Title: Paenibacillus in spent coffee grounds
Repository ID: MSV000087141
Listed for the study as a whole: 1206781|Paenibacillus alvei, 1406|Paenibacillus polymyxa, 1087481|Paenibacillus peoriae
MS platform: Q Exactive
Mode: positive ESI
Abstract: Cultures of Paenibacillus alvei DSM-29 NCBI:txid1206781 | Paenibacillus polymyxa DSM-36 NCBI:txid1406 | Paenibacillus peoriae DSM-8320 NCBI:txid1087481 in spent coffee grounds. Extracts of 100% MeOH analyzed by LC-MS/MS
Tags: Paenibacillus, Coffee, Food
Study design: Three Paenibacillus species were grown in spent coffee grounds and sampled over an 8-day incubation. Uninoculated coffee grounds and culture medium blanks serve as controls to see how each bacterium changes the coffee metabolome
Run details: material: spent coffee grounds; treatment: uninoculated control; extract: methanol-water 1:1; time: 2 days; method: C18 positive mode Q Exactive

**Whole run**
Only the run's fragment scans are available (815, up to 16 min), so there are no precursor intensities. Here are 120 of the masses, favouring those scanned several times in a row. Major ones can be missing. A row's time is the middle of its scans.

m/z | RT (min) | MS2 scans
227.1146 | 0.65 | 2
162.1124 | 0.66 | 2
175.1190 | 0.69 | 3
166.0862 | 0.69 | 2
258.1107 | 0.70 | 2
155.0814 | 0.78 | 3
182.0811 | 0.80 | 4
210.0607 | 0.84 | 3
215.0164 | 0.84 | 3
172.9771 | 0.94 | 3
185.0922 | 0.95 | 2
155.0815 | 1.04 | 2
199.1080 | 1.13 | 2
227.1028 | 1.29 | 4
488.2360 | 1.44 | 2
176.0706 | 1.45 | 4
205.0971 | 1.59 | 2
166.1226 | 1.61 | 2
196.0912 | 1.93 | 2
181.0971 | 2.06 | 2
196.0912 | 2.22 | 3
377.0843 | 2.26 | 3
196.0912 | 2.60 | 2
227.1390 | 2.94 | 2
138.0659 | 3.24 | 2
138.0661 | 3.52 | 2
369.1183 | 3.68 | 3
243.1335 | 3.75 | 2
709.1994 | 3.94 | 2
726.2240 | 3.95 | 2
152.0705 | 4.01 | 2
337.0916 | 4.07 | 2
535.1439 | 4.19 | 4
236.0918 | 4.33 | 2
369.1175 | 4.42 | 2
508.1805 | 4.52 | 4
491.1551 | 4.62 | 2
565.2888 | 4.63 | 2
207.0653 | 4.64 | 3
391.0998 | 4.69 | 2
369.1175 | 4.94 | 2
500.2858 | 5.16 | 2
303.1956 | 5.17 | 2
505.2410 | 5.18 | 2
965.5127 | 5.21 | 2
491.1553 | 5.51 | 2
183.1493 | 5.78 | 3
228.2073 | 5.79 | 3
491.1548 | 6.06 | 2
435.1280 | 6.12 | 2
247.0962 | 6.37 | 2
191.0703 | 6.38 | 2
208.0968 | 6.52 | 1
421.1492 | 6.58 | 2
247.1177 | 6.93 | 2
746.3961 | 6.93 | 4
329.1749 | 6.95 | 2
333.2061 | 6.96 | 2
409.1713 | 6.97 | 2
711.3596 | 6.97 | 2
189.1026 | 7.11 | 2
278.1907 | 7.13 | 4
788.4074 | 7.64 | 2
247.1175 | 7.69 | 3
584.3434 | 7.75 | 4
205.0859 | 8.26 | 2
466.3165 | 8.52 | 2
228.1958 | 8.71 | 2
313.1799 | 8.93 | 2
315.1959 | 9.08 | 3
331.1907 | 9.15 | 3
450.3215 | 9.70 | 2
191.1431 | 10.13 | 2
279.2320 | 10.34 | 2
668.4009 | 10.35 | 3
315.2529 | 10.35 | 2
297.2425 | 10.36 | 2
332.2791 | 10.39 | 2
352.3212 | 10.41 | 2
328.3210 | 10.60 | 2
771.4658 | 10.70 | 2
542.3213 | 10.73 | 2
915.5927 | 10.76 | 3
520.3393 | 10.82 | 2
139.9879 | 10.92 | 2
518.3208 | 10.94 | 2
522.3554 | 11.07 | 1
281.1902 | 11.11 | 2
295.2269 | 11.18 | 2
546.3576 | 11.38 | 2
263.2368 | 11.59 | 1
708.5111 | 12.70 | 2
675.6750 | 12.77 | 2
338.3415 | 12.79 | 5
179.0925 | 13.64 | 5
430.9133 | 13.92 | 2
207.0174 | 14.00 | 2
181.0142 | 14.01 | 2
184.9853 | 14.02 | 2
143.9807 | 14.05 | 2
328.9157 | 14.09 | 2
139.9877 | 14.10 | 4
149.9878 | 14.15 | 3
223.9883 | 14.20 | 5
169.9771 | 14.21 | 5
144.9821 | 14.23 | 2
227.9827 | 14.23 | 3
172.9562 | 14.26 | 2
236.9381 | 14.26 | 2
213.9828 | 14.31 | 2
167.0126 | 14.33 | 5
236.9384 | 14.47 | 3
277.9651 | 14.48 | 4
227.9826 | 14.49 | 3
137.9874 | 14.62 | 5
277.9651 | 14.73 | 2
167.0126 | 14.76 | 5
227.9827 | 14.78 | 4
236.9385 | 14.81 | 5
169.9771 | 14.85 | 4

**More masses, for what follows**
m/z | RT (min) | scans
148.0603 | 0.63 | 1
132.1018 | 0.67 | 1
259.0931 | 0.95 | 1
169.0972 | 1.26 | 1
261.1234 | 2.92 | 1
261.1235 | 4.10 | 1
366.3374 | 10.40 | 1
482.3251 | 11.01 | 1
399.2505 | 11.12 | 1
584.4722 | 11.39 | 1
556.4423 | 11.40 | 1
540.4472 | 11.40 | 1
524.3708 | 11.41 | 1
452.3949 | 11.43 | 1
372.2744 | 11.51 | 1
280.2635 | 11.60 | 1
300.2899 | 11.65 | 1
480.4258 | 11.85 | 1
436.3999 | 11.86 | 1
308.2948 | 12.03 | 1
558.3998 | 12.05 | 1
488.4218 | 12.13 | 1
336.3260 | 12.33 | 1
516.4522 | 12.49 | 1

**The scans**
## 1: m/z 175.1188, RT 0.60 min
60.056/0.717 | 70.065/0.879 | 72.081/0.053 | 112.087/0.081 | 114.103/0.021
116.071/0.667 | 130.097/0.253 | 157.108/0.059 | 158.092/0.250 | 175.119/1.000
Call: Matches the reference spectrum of Arginine. Formula C6H14N4O2, ion [M+H]+, structure OC(=O)C(N)CCCNC(=N)N. Class: Carboxylic acids and derivatives.
Peaks: m/z 70.065 C4H8N+ (C2H7N3O2 lost); m/z 72.081 C4H10N+ (C2H5N3O2 lost); m/z 112.087 C5H10N3+ (CH5NO2 lost); m/z 114.103 C5H12N3+ (CH3NO2 lost); m/z 116.071 C5H10NO2+ (*CCCC(N)C(=O)O); m/z 130.097 C5H12N3O+ (CH3NO lost); m/z 157.108 C6H13N4O+ (H2O lost); m/z 158.092 C6H12N3O2+ (NH3 lost); m/z 175.119 precursor

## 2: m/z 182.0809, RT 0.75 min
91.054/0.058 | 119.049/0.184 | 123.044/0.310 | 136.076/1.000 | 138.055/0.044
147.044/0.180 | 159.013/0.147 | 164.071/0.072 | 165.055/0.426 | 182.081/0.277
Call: Level 2: Tyrosine | C9H11NO3 | [M+H]+ | NC(Cc1ccc(O)cc1)C(=O)O.
Peaks: m/z 91.054 C7H7+ (C2H5NO3 lost); m/z 119.049 C8H7O+ (CH5NO2 lost); m/z 123.044 C7H7O2+ (C2H5NO lost); m/z 136.076 C8H10NO+ (CH2O2 lost); m/z 147.044 C9H7O2+ (H2O + NH3 lost); m/z 165.055 C9H9O3+ (NH3 lost); m/z 182.081 precursor

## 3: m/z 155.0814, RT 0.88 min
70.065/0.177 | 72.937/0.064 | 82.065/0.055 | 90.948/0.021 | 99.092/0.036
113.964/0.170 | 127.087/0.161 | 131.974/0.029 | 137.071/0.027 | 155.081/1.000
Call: [M+H]+ of C7H10N2O2; probably Cyclo-prolylglycine, O=C1NCC(=O)N2CCCC12 or a near isomer. Likely class: Carboxylic acids and derivatives.
Peaks: m/z 70.065 C4H8N+ (C3H3NO2 lost); m/z 82.065 C5H8N+ (C2H3NO2 lost); m/z 99.092 C5H11N2+ (C2O2 lost); m/z 127.087 C6H11N2O+ (CO lost); m/z 137.071 C7H9N2O+ (H2O lost); m/z 155.081 precursor

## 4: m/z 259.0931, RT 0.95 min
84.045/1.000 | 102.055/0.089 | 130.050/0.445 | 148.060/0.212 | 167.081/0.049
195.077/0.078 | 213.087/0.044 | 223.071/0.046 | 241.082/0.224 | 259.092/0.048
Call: [M+H-H2O]+ of C10H16N2O7; a weak lead is Glu-glu, NC(CCC(=O)O)C(=O)NC(CCC(=O)O)C(=O)O or something close to it. Likely class: Carboxylic acids and derivatives.
Peaks: m/z 84.045 C4H6NO+ (C6H9NO5 lost); m/z 102.055 C4H8NO2+ (C6H7NO4 lost); m/z 130.050 C5H8NO3+ (C5H7NO3 lost); m/z 148.060 C5H10NO4+ (C5H5NO2 lost); m/z 167.081 C8H11N2O2+ (C2H4O4 lost); m/z 195.077 C9H11N2O3+ (CH2O2 + H2O lost); m/z 213.087 C9H13N2O4+ (CH2O2 lost); m/z 223.071 C10H11N2O4+ (2 H2O lost); m/z 241.082 C10H13N2O5+ (H2O lost); m/z 259.092 precursor

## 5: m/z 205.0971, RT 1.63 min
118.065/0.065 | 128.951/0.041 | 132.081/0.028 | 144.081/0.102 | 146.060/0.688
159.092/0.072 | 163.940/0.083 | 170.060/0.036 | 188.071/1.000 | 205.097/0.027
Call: C11H12N2O2, seen as [M+H]+. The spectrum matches Tryptophan, c1ccc2c(CC(N)C(=O)O)c[nH]c2c1 (MSI level 2). Ambiguous: O=C(O)CNCc1c[nH]c2ccccc12 fits too.
Peaks: m/z 118.065 C8H8N+ (C3H5NO2 lost); m/z 132.081 C9H10N+ (C2H3NO2 lost); m/z 144.081 C10H10N+ (CH3NO2 lost); m/z 146.060 C9H8NO+ (C2H5NO lost); m/z 159.092 C10H11N2+ (CH2O2 lost); m/z 170.060 C11H8NO+ (H2O + NH3 lost); m/z 188.071 C11H10NO2+ (NH3 lost); m/z 205.097 precursor

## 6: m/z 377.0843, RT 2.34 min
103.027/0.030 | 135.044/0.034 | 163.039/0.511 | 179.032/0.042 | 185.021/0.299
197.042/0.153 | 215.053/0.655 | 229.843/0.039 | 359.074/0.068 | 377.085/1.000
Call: Neutral formula C16H18O9 ([M+Na]+); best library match Chlorogenic Acid, SMILES O=C(C=Cc1ccc(O)c(O)c1)OC1CC(O)(C(=O)O)CC(O)C1O.
Peaks: m/z 163.039 C9H7O3+ caffeoyl acylium; m/z 179.032 C7H8NaO4+ (C9H10O5 lost); m/z 185.021 C9H6NaO3+ (C7H12O6 lost); m/z 197.042 C7H10NaO5+ (C9H8O4 lost); m/z 215.053 C7H12NaO6+ (C9H6O3 lost); m/z 359.074 C16H16NaO8+ (H2O lost); m/z 377.085 precursor

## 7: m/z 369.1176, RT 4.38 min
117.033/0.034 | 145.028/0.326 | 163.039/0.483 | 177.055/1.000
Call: [M+H]+ of C17H20O9; best candidate, uncertain: 3-O-Feruloylquinic acid, COc1cc(C=CC(=O)OC2CC(O)(C(=O)O)CC(O)C2O)ccc1O. Likely class: Organooxygen compounds.
Peaks: m/z 145.028 C9H5O2+; m/z 163.039 C9H7O3+; m/z 177.055 C10H9O3+ (C7H12O6 lost)
Structure candidates for C17H20O9 [M+H]+, most likely first: 3-O-Feruloylquinic acid, COc1cc(C=CC(=O)OC2CC(O)(C(=O)O)CC(O)C2O)ccc1O: 69%; COc1ccc(C=CC(=O)OC2CC(O)(C(=O)O)CC(O)C2O)cc1O: 8%; 4-Feruloylquinic acid, COc1cc(C=CC(=O)OC2C(O)CC(O)(C(=O)O)CC2O)ccc1O: 4%; something else: 19%

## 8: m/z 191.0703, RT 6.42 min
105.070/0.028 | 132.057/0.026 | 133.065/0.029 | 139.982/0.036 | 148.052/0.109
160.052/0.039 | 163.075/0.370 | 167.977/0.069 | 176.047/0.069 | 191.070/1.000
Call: C11H12O4, seen as [M+H-H2O]+. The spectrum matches 3,4-Dimethoxycinnamic acid, COc1ccc(C=CC(=O)O)cc1OC (MSI level 2).
Peaks: m/z 105.070 C8H9+ (C3H2O3 lost); m/z 133.065 C9H9O+ (C2H2O2 lost); m/z 148.052 C9H8O2+•; m/z 160.052 C10H8O2+•; m/z 163.075 C10H11O2+ (CO lost); m/z 176.047 C10H8O3+•; m/z 191.070 precursor

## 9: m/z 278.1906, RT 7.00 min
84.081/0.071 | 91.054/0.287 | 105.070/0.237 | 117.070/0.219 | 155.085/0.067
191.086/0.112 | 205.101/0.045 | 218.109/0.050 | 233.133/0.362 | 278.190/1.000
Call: Amitriptyline, C20H23N, [M+H]+, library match (level 2). SMILES CN(C)CCC=C1c2ccccc2CCc2ccccc21 Isomers are not excluded.
Peaks: m/z 84.081 C5H10N+ (C15H14 lost); m/z 91.054 C7H7+ benzyl/tropylium; m/z 105.070 C8H9+ (C12H15N lost); m/z 117.070 C9H9+ (C11H15N lost); m/z 155.085 C12H11+ (C8H13N lost); m/z 191.086 C15H11+ (C5H13N lost); m/z 205.101 C16H13+ (*C=C1c2ccccc2CCc2ccccc21); m/z 218.109 C17H14+•; m/z 233.133 C18H17+ (C2H7N lost); m/z 278.190 precursor

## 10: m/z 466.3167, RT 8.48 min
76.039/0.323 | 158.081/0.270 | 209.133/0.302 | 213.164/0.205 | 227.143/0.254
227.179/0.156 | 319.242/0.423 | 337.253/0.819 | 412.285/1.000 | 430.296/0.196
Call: Neutral formula C26H43NO6 ([M+H]+); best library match glycocholic acid, SMILES CC(CCC(=O)NCC(=O)O)C1CCC2C3C(O)CC4CC(O)CCC4(C)C3CC(O)C12C. Stereochemistry is not determined.
Peaks: m/z 76.039 C2H6NO2+; m/z 158.081 C7H12NO3+ (*C(C)CCC(=O)NCC(=O)O); m/z 209.133 C16H17+; m/z 213.164 C16H21+; m/z 227.143 C16H19O+; m/z 227.179 C17H23+; m/z 319.242 C24H31+; m/z 337.253 C24H33O+; m/z 412.285 C26H38NO3+ (3 H2O lost); m/z 430.296 C26H40NO4+ (2 H2O lost)

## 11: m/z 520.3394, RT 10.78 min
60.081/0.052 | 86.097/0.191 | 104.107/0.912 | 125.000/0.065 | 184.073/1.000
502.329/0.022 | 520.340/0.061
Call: lysophosphatidylcholine; LPC 18:2; C26H50NO7P; [M+H]+. Double-bond position and branching are not determined.
Peaks: m/z 60.081 C3H10N+; m/z 86.097 C5H12N+; m/z 104.107 C5H14NO+; m/z 125.000 C2H6O4P+; m/z 184.073 C5H15NO4P+; m/z 520.340 precursor

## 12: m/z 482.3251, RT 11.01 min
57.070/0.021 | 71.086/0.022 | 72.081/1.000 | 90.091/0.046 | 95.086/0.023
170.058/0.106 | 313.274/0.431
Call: [M+H]+ of C23H48NO7P; a weak lead is CCCCCCCCCCCCCCCC(=O)OCC(O)COP(=O)(O)OCCN(C)C or something close to it. Likely class: Glycerophospholipids.
Peaks: m/z 72.081 C4H10N+; m/z 90.091 C4H12NO+; m/z 170.058 C4H13NO4P+; m/z 313.274 C19H37O3+ (C4H12NO4P lost)

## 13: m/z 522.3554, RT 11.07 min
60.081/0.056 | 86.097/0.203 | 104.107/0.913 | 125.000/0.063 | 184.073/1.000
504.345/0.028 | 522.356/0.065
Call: lysophosphatidylcholine; LPC 18:1; C26H52NO7P; [M+H]+.
Peaks: m/z 60.081 C3H10N+; m/z 86.097 C5H12N+; m/z 104.107 C5H14NO+; m/z 125.000 C2H6O4P+; m/z 184.073 C5H15NO4P+; m/z 522.356 precursor

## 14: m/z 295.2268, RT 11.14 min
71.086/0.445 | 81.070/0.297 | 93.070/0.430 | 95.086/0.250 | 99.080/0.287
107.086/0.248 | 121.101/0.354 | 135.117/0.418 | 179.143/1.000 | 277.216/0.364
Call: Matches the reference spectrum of FA 18:3;O: C18H30O3, ion [M+H]+. Only the carbons, unsaturation and extra oxygens of the chain are known. Compound class: fatty acid.
Peaks: m/z 71.086 C5H11+; m/z 81.070 C6H9+; m/z 93.070 C7H9+; m/z 95.086 C7H11+; m/z 99.080 C6H11O+ (C12H20O2 lost); m/z 107.086 C8H11+ (C10H20O3 lost); m/z 121.101 C9H13+ (C9H18O3 lost); m/z 135.117 C10H15+ (C8H16O3 lost); m/z 179.143 C12H19O+ (C6H12O2 lost); m/z 277.216 C18H29O2+ (H2O lost)

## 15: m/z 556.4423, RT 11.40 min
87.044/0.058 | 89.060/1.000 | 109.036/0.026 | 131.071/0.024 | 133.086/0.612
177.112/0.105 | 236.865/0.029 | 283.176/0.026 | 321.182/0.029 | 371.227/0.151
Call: [M+NH4]+ of C28H58O9; probably Octaethylene glycol monododecyl ether, CCCCCCCCCCCCOCCOCCOCCOCCOCCOCCOCCOCCO or a near isomer. Likely class: Organooxygen compounds.
Peaks: m/z 87.044 C4H7O2+; m/z 89.060 C4H9O2+; m/z 133.086 C6H13O3+; m/z 177.112 C8H17O4+; m/z 371.227 C16H35O9+ (C12H27N lost)

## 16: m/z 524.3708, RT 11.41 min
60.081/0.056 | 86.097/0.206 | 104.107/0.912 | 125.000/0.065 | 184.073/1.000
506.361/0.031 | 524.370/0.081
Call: lysophosphatidylcholine; LPC 18:0; C26H54NO7P; [M+H]+.
Peaks: m/z 60.081 C3H10N+; m/z 86.097 C5H12N+; m/z 104.107 C5H14NO+; m/z 125.000 C2H6O4P+; m/z 184.073 C5H15NO4P+; m/z 524.370 precursor

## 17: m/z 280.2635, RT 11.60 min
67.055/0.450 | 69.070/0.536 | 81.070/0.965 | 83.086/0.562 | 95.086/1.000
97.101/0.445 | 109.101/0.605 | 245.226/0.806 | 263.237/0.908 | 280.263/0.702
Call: A weak lead: FA 18:2 amide, C18H33NO, [M+H]+.
Peaks: m/z 67.055 C5H7+; m/z 69.070 C5H9+; m/z 81.070 C6H9+ (C12H25NO lost); m/z 83.086 C6H11+ (C12H23NO lost); m/z 95.086 C7H11+ (C11H23NO lost); m/z 97.101 C7H13+ (C11H21NO lost); m/z 109.101 C8H13+ (C10H21NO lost); m/z 245.226 C18H29+ (H2O + NH3 lost); m/z 263.237 C18H31O+ (NH3 lost); m/z 280.263 precursor

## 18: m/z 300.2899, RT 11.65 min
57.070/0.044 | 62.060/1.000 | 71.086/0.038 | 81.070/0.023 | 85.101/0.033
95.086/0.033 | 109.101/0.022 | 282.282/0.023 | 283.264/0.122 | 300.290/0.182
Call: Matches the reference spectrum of Palmitoylethanolamide. Formula C18H37NO2, ion [M+H]+, structure CCCCCCCCCCCCCCCC(=O)NCCO. The spectrum does not place double bonds or branches. Compound class: Organic acids and derivatives / Carboximidic acids and derivatives.
Peaks: m/z 57.070 C4H9+; m/z 62.060 C2H8NO+; m/z 71.086 C5H11+; m/z 81.070 C6H9+; m/z 85.101 C6H13+; m/z 95.086 C7H11+; m/z 109.101 C8H13+; m/z 283.264 C18H35O2+ (NH3 lost); m/z 300.290 precursor

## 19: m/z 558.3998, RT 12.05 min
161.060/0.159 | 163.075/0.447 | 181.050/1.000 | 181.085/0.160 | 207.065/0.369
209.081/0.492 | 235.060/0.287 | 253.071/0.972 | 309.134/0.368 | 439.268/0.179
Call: [M+NH4]+ of C30H52O8; a weak lead is tetrapentyl cyclohexane-1,2,4,5-tetracarboxylate, CCCCCOC(=O)C1CC(C(=O)OCCCCC)C(C(=O)OCCCCC)CC1C(=O)OCCCCC or something close to it. Likely class: Carboxylic acids and derivatives.
Peaks: m/z 161.060 C10H9O2+; m/z 163.075 C10H11O2+; m/z 181.050 C9H9O4+; m/z 207.065 C11H11O4+; m/z 209.081 C11H13O4+; m/z 235.060 C12H11O5+; m/z 253.071 C12H13O6+

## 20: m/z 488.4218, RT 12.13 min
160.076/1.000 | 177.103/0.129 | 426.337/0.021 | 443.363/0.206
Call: [M+NH4]+ of C30H50N2O2; probably N-arachinoyl-5-hydroxytryptamide, CCCCCCCCCCCCCCCCCCCC(=O)NCCc1c[nH]c2ccc(O)cc12 or a near isomer. Likely class: Indoles and derivatives.
Peaks: m/z 160.076 C10H10NO+; m/z 177.103 C10H13N2O+; m/z 443.363 C28H47N2O2+ (C2H7N lost)

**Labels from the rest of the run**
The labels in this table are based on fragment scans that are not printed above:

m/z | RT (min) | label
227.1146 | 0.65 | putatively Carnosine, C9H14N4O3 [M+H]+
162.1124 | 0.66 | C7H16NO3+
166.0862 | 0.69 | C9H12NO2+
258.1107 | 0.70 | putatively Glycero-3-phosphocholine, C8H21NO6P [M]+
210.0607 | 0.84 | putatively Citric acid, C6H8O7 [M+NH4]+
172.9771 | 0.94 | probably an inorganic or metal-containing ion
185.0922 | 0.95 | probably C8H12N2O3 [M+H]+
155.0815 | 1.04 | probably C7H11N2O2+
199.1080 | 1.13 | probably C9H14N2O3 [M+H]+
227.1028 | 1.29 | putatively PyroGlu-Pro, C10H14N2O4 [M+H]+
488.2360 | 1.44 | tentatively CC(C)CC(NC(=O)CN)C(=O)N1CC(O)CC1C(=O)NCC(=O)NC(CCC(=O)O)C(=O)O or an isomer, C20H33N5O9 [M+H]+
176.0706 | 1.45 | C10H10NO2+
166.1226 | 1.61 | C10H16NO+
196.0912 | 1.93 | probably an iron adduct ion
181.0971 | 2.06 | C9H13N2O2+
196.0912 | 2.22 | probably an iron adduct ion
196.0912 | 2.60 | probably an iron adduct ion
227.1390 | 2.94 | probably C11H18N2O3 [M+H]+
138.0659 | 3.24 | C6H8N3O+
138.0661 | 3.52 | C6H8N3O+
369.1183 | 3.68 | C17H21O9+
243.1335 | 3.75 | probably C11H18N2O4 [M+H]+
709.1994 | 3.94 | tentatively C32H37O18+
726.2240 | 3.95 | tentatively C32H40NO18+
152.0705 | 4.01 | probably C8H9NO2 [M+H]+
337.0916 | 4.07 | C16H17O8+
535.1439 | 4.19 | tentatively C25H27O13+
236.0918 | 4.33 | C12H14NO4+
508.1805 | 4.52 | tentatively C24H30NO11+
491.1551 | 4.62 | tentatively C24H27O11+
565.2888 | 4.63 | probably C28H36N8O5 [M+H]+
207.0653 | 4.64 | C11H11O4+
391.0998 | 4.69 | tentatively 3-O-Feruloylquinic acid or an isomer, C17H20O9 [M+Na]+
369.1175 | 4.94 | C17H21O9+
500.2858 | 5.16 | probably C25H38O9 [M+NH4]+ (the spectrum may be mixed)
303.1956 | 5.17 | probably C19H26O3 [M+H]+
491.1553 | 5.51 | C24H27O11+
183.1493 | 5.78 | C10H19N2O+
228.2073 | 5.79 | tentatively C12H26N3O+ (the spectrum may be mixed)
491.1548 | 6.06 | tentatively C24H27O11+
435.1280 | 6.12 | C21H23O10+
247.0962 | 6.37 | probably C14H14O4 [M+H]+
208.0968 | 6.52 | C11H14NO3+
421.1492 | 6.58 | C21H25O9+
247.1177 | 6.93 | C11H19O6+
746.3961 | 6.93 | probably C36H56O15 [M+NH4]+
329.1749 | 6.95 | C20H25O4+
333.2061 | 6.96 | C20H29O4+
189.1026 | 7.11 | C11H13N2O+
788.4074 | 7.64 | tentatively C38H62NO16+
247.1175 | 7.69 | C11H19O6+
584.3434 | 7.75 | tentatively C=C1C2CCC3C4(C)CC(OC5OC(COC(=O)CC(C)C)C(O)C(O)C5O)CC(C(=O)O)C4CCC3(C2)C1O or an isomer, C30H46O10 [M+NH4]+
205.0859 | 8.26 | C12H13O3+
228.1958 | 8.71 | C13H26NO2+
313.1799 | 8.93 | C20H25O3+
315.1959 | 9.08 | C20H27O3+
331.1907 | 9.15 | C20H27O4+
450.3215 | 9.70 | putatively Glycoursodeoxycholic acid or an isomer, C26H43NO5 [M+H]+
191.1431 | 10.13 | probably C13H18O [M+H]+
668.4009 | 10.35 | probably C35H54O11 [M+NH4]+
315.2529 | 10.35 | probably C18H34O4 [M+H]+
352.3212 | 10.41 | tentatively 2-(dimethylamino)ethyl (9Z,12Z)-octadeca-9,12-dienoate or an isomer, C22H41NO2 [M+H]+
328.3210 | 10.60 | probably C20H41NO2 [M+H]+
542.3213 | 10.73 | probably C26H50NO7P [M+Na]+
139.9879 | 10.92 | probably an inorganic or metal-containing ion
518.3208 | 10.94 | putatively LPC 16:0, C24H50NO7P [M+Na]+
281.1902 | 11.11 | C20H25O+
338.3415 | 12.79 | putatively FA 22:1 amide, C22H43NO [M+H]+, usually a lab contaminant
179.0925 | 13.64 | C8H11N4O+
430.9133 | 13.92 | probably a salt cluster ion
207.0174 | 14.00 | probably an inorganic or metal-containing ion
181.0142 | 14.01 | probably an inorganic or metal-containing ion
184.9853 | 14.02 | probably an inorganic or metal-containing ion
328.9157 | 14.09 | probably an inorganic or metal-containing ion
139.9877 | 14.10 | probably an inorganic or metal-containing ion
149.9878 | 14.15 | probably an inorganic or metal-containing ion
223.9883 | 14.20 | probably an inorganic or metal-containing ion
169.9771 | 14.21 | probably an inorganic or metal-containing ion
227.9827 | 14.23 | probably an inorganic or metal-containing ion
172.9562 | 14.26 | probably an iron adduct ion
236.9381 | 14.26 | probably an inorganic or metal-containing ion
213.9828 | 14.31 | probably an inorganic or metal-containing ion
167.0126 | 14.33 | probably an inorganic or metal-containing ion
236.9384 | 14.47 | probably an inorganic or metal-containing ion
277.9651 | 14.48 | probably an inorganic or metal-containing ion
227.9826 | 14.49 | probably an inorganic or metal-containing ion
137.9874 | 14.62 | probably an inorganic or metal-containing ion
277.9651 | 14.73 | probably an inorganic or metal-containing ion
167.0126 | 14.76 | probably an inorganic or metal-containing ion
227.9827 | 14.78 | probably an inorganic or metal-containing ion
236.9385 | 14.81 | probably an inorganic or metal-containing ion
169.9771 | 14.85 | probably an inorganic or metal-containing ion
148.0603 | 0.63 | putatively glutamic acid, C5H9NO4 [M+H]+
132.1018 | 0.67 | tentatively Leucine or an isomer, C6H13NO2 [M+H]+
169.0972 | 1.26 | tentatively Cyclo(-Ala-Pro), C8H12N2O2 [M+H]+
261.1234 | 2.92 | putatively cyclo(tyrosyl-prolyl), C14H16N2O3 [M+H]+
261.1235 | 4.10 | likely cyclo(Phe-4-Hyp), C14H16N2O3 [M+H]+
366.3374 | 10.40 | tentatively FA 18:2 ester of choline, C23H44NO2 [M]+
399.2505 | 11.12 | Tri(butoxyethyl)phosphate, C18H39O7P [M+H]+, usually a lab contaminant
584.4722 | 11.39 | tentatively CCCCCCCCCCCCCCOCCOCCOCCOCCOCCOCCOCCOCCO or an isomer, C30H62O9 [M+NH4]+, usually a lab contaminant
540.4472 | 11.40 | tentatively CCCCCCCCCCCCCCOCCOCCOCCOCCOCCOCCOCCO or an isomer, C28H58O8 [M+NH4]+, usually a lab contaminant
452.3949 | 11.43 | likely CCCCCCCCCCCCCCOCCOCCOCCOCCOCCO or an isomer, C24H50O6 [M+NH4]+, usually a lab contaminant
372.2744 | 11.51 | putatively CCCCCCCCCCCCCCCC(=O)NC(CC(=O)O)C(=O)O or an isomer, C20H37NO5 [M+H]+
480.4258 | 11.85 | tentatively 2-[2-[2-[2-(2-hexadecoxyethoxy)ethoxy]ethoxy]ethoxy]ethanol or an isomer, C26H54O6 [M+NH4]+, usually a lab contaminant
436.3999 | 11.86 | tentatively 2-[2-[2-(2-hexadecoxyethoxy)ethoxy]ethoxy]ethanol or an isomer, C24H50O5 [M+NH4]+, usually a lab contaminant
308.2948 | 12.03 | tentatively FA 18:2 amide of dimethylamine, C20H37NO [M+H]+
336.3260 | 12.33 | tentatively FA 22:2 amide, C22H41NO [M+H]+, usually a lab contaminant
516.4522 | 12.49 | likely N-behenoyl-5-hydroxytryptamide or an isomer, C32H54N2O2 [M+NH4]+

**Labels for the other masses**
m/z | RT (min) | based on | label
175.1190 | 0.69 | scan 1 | putatively Arginine, C6H14N4O2 [M+H]+
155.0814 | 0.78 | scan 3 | likely Cyclo-prolylglycine or an isomer, C7H10N2O2 [M+H]+
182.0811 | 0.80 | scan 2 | putatively Tyrosine, C9H11NO3 [M+H]+
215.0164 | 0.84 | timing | probably [M+Na]+ of the molecule that gives 210.0607 (putatively Citric acid)
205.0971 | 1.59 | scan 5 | putatively Tryptophan or an isomer, C11H12N2O2 [M+H]+
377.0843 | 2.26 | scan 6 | putatively Chlorogenic Acid, C16H18O9 [M+Na]+
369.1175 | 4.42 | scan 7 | tentatively 3-O-Feruloylquinic acid, C17H20O9 [M+H]+
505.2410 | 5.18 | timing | probably [M+Na]+ of the molecule that gives 500.2858 (C25H38O9)
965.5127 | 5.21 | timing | probably [2M+H]+ of the molecule that gives 500.2858 (C25H38O9)
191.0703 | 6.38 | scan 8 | putatively 3,4-Dimethoxycinnamic acid, C11H12O4 [M+H-H2O]+
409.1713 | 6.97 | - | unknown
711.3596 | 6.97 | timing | probably [M+H-H2O]+ of the molecule that gives 746.3961 (C36H56O15)
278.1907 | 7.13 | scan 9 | putatively Amitriptyline, C20H23N [M+H]+
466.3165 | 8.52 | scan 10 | putatively glycocholic acid, C26H43NO6 [M+H]+
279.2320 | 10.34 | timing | probably [M+H-2H2O]+ of the molecule that gives 315.2529 (C18H34O4)
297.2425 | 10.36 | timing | probably [M+H-H2O]+ of the molecule that gives 315.2529 (C18H34O4)
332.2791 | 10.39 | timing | probably [M+NH4]+ of the molecule that gives 315.2529 (C18H34O4)
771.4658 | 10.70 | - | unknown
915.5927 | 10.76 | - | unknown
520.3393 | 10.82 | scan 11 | LPC 18:2, C26H50NO7P [M+H]+
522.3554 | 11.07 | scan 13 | LPC 18:1, C26H52NO7P [M+H]+
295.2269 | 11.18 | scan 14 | putatively FA 18:3;O, C18H30O3 [M+H]+
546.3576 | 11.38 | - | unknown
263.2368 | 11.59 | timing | probably [M+H-NH3]+ of the molecule that gives 280.2635 (tentatively FA 18:2 amide)
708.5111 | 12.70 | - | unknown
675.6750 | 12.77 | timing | probably [2M+H]+ of the molecule that gives 338.3415 (putatively FA 22:1 amide), usually a lab contaminant
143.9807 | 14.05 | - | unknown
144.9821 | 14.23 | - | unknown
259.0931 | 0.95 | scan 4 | tentatively Glu-glu or an isomer, C10H16N2O7 [M+H-H2O]+
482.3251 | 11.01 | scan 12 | tentatively CCCCCCCCCCCCCCCC(=O)OCC(O)COP(=O)(O)OCCN(C)C or an isomer, C23H48NO7P [M+H]+
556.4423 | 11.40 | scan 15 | likely Octaethylene glycol monododecyl ether or an isomer, C28H58O9 [M+NH4]+, usually a lab contaminant
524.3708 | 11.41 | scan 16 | LPC 18:0, C26H54NO7P [M+H]+
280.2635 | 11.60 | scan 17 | tentatively FA 18:2 amide, C18H33NO [M+H]+
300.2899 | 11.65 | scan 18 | putatively Palmitoylethanolamide or an isomer, C18H37NO2 [M+H]+
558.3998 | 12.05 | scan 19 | tentatively tetrapentyl cyclohexane-1,2,4,5-tetracarboxylate or an isomer, C30H52O8 [M+NH4]+, usually a lab contaminant
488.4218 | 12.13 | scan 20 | likely N-arachinoyl-5-hydroxytryptamide or an isomer, C30H50N2O2 [M+NH4]+

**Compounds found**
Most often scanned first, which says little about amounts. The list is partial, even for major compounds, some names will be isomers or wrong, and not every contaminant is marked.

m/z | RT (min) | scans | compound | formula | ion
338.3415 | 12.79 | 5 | putatively FA 22:1 amide, usually a lab contaminant | C22H43NO | [M+H]+
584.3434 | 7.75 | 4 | tentatively C=C1C2CCC3C4(C)CC(OC5OC(COC(=O)CC(C)C)C(O)C(O)C5O)CC(C(=O)O)C4CCC3(C2)C1O or an isomer | C30H46O10 | [M+NH4]+
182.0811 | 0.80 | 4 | putatively Tyrosine | C9H11NO3 | [M+H]+
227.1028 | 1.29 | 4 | putatively PyroGlu-Pro | C10H14N2O4 | [M+H]+
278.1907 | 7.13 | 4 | putatively Amitriptyline | C20H23N | [M+H]+
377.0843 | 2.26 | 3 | putatively Chlorogenic Acid | C16H18O9 | [M+Na]+
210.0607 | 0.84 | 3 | putatively Citric acid | C6H8O7 | [M+NH4]+
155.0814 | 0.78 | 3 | likely Cyclo-prolylglycine or an isomer | C7H10N2O2 | [M+H]+
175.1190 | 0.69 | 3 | putatively Arginine | C6H14N4O2 | [M+H]+
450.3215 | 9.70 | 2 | putatively Glycoursodeoxycholic acid or an isomer | C26H43NO5 | [M+H]+
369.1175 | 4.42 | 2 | tentatively 3-O-Feruloylquinic acid | C17H20O9 | [M+H]+
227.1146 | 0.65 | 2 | putatively Carnosine | C9H14N4O3 | [M+H]+
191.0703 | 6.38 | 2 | putatively 3,4-Dimethoxycinnamic acid | C11H12O4 | [M+H-H2O]+
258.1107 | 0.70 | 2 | putatively Glycero-3-phosphocholine | C8H21NO6P | [M]+
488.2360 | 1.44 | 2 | tentatively CC(C)CC(NC(=O)CN)C(=O)N1CC(O)CC1C(=O)NCC(=O)NC(CCC(=O)O)C(=O)O or an isomer | C20H33N5O9 | [M+H]+
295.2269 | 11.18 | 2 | putatively FA 18:3;O | C18H30O3 | [M+H]+
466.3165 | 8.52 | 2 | putatively glycocholic acid | C26H43NO6 | [M+H]+
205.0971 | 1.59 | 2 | putatively Tryptophan or an isomer | C11H12N2O2 | [M+H]+
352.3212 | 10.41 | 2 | tentatively 2-(dimethylamino)ethyl (9Z,12Z)-octadeca-9,12-dienoate or an isomer | C22H41NO2 | [M+H]+
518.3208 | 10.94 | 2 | putatively LPC 16:0 | C24H50NO7P | [M+Na]+
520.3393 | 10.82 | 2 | LPC 18:2 | C26H50NO7P | [M+H]+
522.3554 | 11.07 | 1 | LPC 18:1 | C26H52NO7P | [M+H]+
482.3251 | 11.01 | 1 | tentatively CCCCCCCCCCCCCCCC(=O)OCC(O)COP(=O)(O)OCCN(C)C or an isomer | C23H48NO7P | [M+H]+
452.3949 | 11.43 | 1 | likely CCCCCCCCCCCCCCOCCOCCOCCOCCOCCO or an isomer, usually a lab contaminant | C24H50O6 | [M+NH4]+
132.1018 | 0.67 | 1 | tentatively Leucine or an isomer | C6H13NO2 | [M+H]+
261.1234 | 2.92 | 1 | putatively cyclo(tyrosyl-prolyl) | C14H16N2O3 | [M+H]+
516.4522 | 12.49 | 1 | likely N-behenoyl-5-hydroxytryptamide or an isomer | C32H54N2O2 | [M+NH4]+
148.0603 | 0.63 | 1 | putatively glutamic acid | C5H9NO4 | [M+H]+
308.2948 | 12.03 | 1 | tentatively FA 18:2 amide of dimethylamine | C20H37NO | [M+H]+
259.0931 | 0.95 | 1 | tentatively Glu-glu or an isomer | C10H16N2O7 | [M+H-H2O]+
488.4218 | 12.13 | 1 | likely N-arachinoyl-5-hydroxytryptamide or an isomer | C30H50N2O2 | [M+NH4]+
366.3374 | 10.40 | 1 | tentatively FA 18:2 ester of choline | C23H44NO2 | [M]+
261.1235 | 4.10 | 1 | likely cyclo(Phe-4-Hyp) | C14H16N2O3 | [M+H]+
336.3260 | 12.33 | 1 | tentatively FA 22:2 amide, usually a lab contaminant | C22H41NO | [M+H]+
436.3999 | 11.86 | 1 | tentatively 2-[2-[2-(2-hexadecoxyethoxy)ethoxy]ethoxy]ethanol or an isomer, usually a lab contaminant | C24H50O5 | [M+NH4]+
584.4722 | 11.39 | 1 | tentatively CCCCCCCCCCCCCCOCCOCCOCCOCCOCCOCCOCCOCCO or an isomer, usually a lab contaminant | C30H62O9 | [M+NH4]+
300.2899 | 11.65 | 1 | putatively Palmitoylethanolamide or an isomer | C18H37NO2 | [M+H]+
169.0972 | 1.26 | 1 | tentatively Cyclo(-Ala-Pro) | C8H12N2O2 | [M+H]+
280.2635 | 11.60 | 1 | tentatively FA 18:2 amide | C18H33NO | [M+H]+
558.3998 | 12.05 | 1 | tentatively tetrapentyl cyclohexane-1,2,4,5-tetracarboxylate or an isomer, usually a lab contaminant | C30H52O8 | [M+NH4]+
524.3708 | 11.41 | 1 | LPC 18:0 | C26H54NO7P | [M+H]+
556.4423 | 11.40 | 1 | likely Octaethylene glycol monododecyl ether or an isomer, usually a lab contaminant | C28H58O9 | [M+NH4]+
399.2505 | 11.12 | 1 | Tri(butoxyethyl)phosphate, usually a lab contaminant | C18H39O7P | [M+H]+
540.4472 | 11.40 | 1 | tentatively CCCCCCCCCCCCCCOCCOCCOCCOCCOCCOCCOCCO or an isomer, usually a lab contaminant | C28H58O8 | [M+NH4]+
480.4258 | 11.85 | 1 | tentatively 2-[2-[2-[2-(2-hexadecoxyethoxy)ethoxy]ethoxy]ethoxy]ethanol or an isomer, usually a lab contaminant | C26H54O6 | [M+NH4]+
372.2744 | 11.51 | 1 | putatively CCCCCCCCCCCCCCCC(=O)NC(CC(=O)O)C(=O)O or an isomer | C20H37NO5 | [M+H]+